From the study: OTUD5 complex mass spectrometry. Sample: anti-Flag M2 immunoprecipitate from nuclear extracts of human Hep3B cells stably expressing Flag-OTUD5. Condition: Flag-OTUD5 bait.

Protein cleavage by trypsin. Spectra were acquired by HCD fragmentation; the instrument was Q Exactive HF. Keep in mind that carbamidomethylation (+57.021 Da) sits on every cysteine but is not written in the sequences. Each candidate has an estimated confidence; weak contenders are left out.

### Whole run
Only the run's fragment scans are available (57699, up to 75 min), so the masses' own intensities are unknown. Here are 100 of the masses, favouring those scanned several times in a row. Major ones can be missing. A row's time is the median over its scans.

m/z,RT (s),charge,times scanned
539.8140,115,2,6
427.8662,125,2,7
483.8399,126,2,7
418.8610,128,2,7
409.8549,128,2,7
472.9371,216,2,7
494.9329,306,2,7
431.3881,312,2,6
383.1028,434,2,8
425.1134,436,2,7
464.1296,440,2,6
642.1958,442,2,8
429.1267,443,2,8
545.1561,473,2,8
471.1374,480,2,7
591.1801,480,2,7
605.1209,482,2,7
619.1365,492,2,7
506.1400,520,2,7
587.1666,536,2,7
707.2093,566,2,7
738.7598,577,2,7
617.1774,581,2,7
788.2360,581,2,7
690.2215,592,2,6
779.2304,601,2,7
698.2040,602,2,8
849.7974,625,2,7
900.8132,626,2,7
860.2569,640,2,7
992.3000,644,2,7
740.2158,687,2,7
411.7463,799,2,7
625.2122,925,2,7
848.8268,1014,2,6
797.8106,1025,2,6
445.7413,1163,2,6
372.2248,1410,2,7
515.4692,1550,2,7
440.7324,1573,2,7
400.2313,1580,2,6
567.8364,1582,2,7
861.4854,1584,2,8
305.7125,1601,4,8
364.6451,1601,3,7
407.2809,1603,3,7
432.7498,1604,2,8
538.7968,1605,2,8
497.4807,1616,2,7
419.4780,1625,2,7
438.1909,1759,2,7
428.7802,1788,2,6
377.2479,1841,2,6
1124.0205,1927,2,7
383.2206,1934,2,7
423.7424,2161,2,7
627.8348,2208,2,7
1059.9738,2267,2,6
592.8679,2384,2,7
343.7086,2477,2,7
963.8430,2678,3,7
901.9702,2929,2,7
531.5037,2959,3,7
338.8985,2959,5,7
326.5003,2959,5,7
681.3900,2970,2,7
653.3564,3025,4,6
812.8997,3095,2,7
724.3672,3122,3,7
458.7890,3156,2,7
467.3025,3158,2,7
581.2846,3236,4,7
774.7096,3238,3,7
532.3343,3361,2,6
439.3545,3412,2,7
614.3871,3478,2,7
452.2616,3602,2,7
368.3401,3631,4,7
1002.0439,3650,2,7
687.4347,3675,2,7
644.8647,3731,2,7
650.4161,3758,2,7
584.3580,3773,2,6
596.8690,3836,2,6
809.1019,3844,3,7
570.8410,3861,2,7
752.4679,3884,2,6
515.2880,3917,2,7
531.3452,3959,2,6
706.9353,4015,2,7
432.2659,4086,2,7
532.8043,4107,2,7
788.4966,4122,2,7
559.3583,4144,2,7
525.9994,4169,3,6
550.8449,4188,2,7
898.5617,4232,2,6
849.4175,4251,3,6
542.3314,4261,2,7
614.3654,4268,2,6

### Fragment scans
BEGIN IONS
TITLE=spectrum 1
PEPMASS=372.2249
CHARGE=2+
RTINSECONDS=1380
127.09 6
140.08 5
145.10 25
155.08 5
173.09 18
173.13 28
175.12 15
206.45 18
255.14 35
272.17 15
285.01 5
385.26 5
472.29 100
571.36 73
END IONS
Marked peaks:
175.12	y1
272.17	y2
385.26	y3
571.36	y5
173.09	b2
255.14	y2-NH3
155.08	b2-H2O
145.10	a2
First choice: ATSVLPR (95%)
Protein: Spermatogenesis-associated protein 7 (SPATA7, Q9P0W8)

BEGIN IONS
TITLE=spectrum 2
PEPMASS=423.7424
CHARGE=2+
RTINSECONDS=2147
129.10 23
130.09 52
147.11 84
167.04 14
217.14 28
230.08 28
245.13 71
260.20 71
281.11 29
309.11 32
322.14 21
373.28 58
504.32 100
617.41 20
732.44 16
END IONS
Marked peaks:
147.11	y1
260.20	y2
373.28	y3
504.32	y4
617.41	y5
732.44	y6
230.08	b2
129.10	y1-H2O
130.09	y1-NH3
217.14	int IM-CO
245.13	int IM
First choice: NDIMLIK (99%)
Protein: Trypsin (P00761, Sus scrofa) (or a close relative), a common contaminant

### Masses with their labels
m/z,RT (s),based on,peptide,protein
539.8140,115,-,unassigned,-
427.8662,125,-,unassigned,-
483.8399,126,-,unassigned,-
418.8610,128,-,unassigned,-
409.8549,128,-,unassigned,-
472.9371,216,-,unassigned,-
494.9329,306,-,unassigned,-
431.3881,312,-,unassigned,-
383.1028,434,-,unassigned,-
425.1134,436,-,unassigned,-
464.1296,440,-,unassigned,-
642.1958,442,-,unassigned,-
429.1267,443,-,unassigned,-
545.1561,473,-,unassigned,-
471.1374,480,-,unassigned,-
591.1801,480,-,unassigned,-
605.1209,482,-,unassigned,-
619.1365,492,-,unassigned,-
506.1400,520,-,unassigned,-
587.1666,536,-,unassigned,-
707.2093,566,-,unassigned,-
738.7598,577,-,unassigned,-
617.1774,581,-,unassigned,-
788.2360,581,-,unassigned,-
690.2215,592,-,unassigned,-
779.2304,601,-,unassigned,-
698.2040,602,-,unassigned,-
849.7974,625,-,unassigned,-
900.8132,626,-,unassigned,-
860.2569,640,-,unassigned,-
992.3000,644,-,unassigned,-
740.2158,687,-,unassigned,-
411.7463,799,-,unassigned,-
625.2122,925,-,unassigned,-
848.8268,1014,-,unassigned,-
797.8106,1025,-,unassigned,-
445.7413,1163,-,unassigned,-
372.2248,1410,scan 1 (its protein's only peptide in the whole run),ATSVLPR,SPATA7 (rests on one peptide)
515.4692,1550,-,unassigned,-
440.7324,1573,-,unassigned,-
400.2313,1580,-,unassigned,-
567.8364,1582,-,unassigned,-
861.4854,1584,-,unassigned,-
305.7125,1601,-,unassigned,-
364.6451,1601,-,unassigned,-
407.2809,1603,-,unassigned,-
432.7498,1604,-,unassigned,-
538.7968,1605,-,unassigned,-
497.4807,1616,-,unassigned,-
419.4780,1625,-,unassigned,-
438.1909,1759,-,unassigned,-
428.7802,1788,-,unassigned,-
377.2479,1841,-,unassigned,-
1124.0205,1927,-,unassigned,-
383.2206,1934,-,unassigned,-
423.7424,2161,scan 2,NDIMLIK,"Trypsin (P00761) of Sus scrofa (or a close relative), a contaminant"
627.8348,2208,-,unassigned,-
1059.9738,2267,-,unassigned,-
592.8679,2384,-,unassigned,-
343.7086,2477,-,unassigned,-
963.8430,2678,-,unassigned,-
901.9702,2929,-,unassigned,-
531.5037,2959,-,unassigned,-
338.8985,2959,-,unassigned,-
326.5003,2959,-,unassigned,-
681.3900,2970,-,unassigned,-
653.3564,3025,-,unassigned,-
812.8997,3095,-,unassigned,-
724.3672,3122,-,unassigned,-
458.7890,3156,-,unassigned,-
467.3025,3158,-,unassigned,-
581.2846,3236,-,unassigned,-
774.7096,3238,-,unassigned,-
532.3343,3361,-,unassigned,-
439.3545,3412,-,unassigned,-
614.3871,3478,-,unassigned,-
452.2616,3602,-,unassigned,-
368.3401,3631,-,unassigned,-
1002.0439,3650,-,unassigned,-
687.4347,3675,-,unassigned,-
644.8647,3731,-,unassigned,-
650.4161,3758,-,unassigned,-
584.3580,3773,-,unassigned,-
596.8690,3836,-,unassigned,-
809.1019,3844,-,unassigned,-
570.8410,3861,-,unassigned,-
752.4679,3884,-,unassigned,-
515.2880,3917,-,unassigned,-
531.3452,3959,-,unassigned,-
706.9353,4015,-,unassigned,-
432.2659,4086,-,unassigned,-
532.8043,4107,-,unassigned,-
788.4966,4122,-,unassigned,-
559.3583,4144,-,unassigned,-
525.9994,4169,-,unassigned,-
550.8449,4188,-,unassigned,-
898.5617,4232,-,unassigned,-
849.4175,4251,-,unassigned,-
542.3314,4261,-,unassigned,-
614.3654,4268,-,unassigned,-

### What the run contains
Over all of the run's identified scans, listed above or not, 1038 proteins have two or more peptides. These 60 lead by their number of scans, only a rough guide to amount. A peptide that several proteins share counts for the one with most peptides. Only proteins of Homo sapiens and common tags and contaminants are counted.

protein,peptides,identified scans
"Trypsin (P00761, Sus scrofa), a common contaminant",71,865
"Keratin, type II cytoskeletal 1 (KRT1, P04264), a common contaminant",109,279
"Keratin, type I cytoskeletal 10 (KRT10, P13645), a common contaminant",96,232
"Keratin, type I cytoskeletal 9 (KRT9, P35527), a common contaminant",65,160
"Actin, cytoplasmic 2 (ACTG1, P63261)",59,155
"Keratin, type II cytoskeletal 2 epidermal (KRT2, P35908), a common contaminant",64,134
"OTU domain-containing protein 5 (OTUD5, Q96G74)",53,120
"Albumin (ALB, P02769, Bos taurus), a common contaminant",56,104
"Proliferation marker protein Ki-67 (MKI67, P46013)",66,85
"Neuroblast differentiation-associated protein AHNAK (AHNAK, Q09666)",70,82
"Heat shock 70 kDa protein 1A (HSPA1A, P0DMV8)",47,80
"ATP synthase F(1) complex subunit beta, mitochondrial (ATP5F1B, P06576)",36,73
"Vimentin (VIM, P08670)",41,72
"T-complex protein 1 subunit theta (CCT8, P50990)",37,68
"Microtubule-associated protein 4 (MAP4, P27816)",47,59
"Endoplasmic reticulum chaperone BiP (HSPA5, P11021)",34,57
"Protein PRRC2A (PRRC2A, P48634)",43,55
"Heat shock cognate 71 kDa protein (HSPA8, P11142)",30,54
"Myosin-1 (MYH1, P12882)",40,53
"Elongation factor 1-alpha 1 (EEF1A1, P68104) (or a close relative)",33,53
"Keratin, type I cytoskeletal 14 (KRT14, P02533), a common contaminant",29,51
"SERPINE1 mRNA-binding protein 1 (SERBP1, Q8NC51)",25,47
"Ubiquitin-ribosomal protein eL40 fusion protein (UBA52, P62987)",11,47
"Stress-70 protein, mitochondrial (HSPA9, P38646)",30,46
"Cytochrome c oxidase subunit 5A, mitochondrial (COX5A, P20674)",25,46
"Peroxiredoxin-1 (PRDX1, Q06830)",17,46
"RNA-binding motif protein, X chromosome (RBMX, P38159)",20,43
"Protein PRRC2C (PRRC2C, Q9Y520)",35,42
"Heat shock protein HSP 90-beta (HSP90AB1, P08238)",26,42
"Keratin, type II cytoskeletal 5 (KRT5, P13647), a common contaminant",25,42
"Decreased expression in renal and prostate cancer protein (DERPC, P0CG12)",28,39
"Calmodulin-1 (CALM1, P0DP23)",15,38
"BAG family molecular chaperone regulator 3 (BAG3, O95817)",25,37
"Far upstream element-binding protein 2 (KHSRP, Q92945)",22,37
"Spectrin alpha chain, non-erythrocytic 1 (SPTAN1, Q13813)",31,36
"Nucleolar and coiled-body phosphoprotein 1 (NOLC1, Q14978)",24,36
"Enhancer of rudimentary homolog (ERH, P84090)",13,36
"Mediator of DNA damage checkpoint protein 1 (MDC1, Q14676)",26,35
"RNA-binding protein FUS (FUS, P35637)",17,35
"Desmoplakin (DSP, P15924)",32,34
"F-actin-capping protein subunit beta (CAPZB, P47756)",18,34
"Profilin-1 (PFN1, P07737)",16,34
"Small ribosomal subunit protein eS21 (RPS21, P63220)",14,34
"Heterogeneous nuclear ribonucleoprotein M (HNRNPM, P52272)",23,32
"Far upstream element-binding protein 1 (FUBP1, Q96AE4)",19,32
"RNA transcription, translation and transport factor protein (RTRAF, Q9Y224)",18,31
"Nuclear pore complex protein Nup153 (NUP153, P49790)",27,30
"Stress-induced-phosphoprotein 1 (STIP1, P31948)",24,30
"60 kDa heat shock protein, mitochondrial (HSPD1, P10809)",19,30
"Transgelin-2 (TAGLN2, P37802)",15,30
"THO complex subunit 4 (ALYREF, Q86V81)",13,30
"Hemoglobin fetal subunit beta (P02081, Bos taurus), a common contaminant",19,29
"Ribosome-binding protein 1 (RRBP1, Q9P2E9)",22,28
"Alpha-2-HS-glycoprotein (AHSG, P12763, Bos taurus), a common contaminant",21,28
"Tubulin beta chain (TUBB, P07437)",19,28
"Collagen alpha-1(I) chain (COL1A1, P02452)",15,28
"Alpha-S1-casein (CSN1S1, P02662, Bos taurus), a common contaminant",15,28
"Treacle protein (TCOF1, Q13428)",24,27
"Phosphoglycerate kinase 1 (PGK1, P00558)",19,27
"Beta-lactoglobulin (LGB, P02754, Bos taurus), a common contaminant",15,27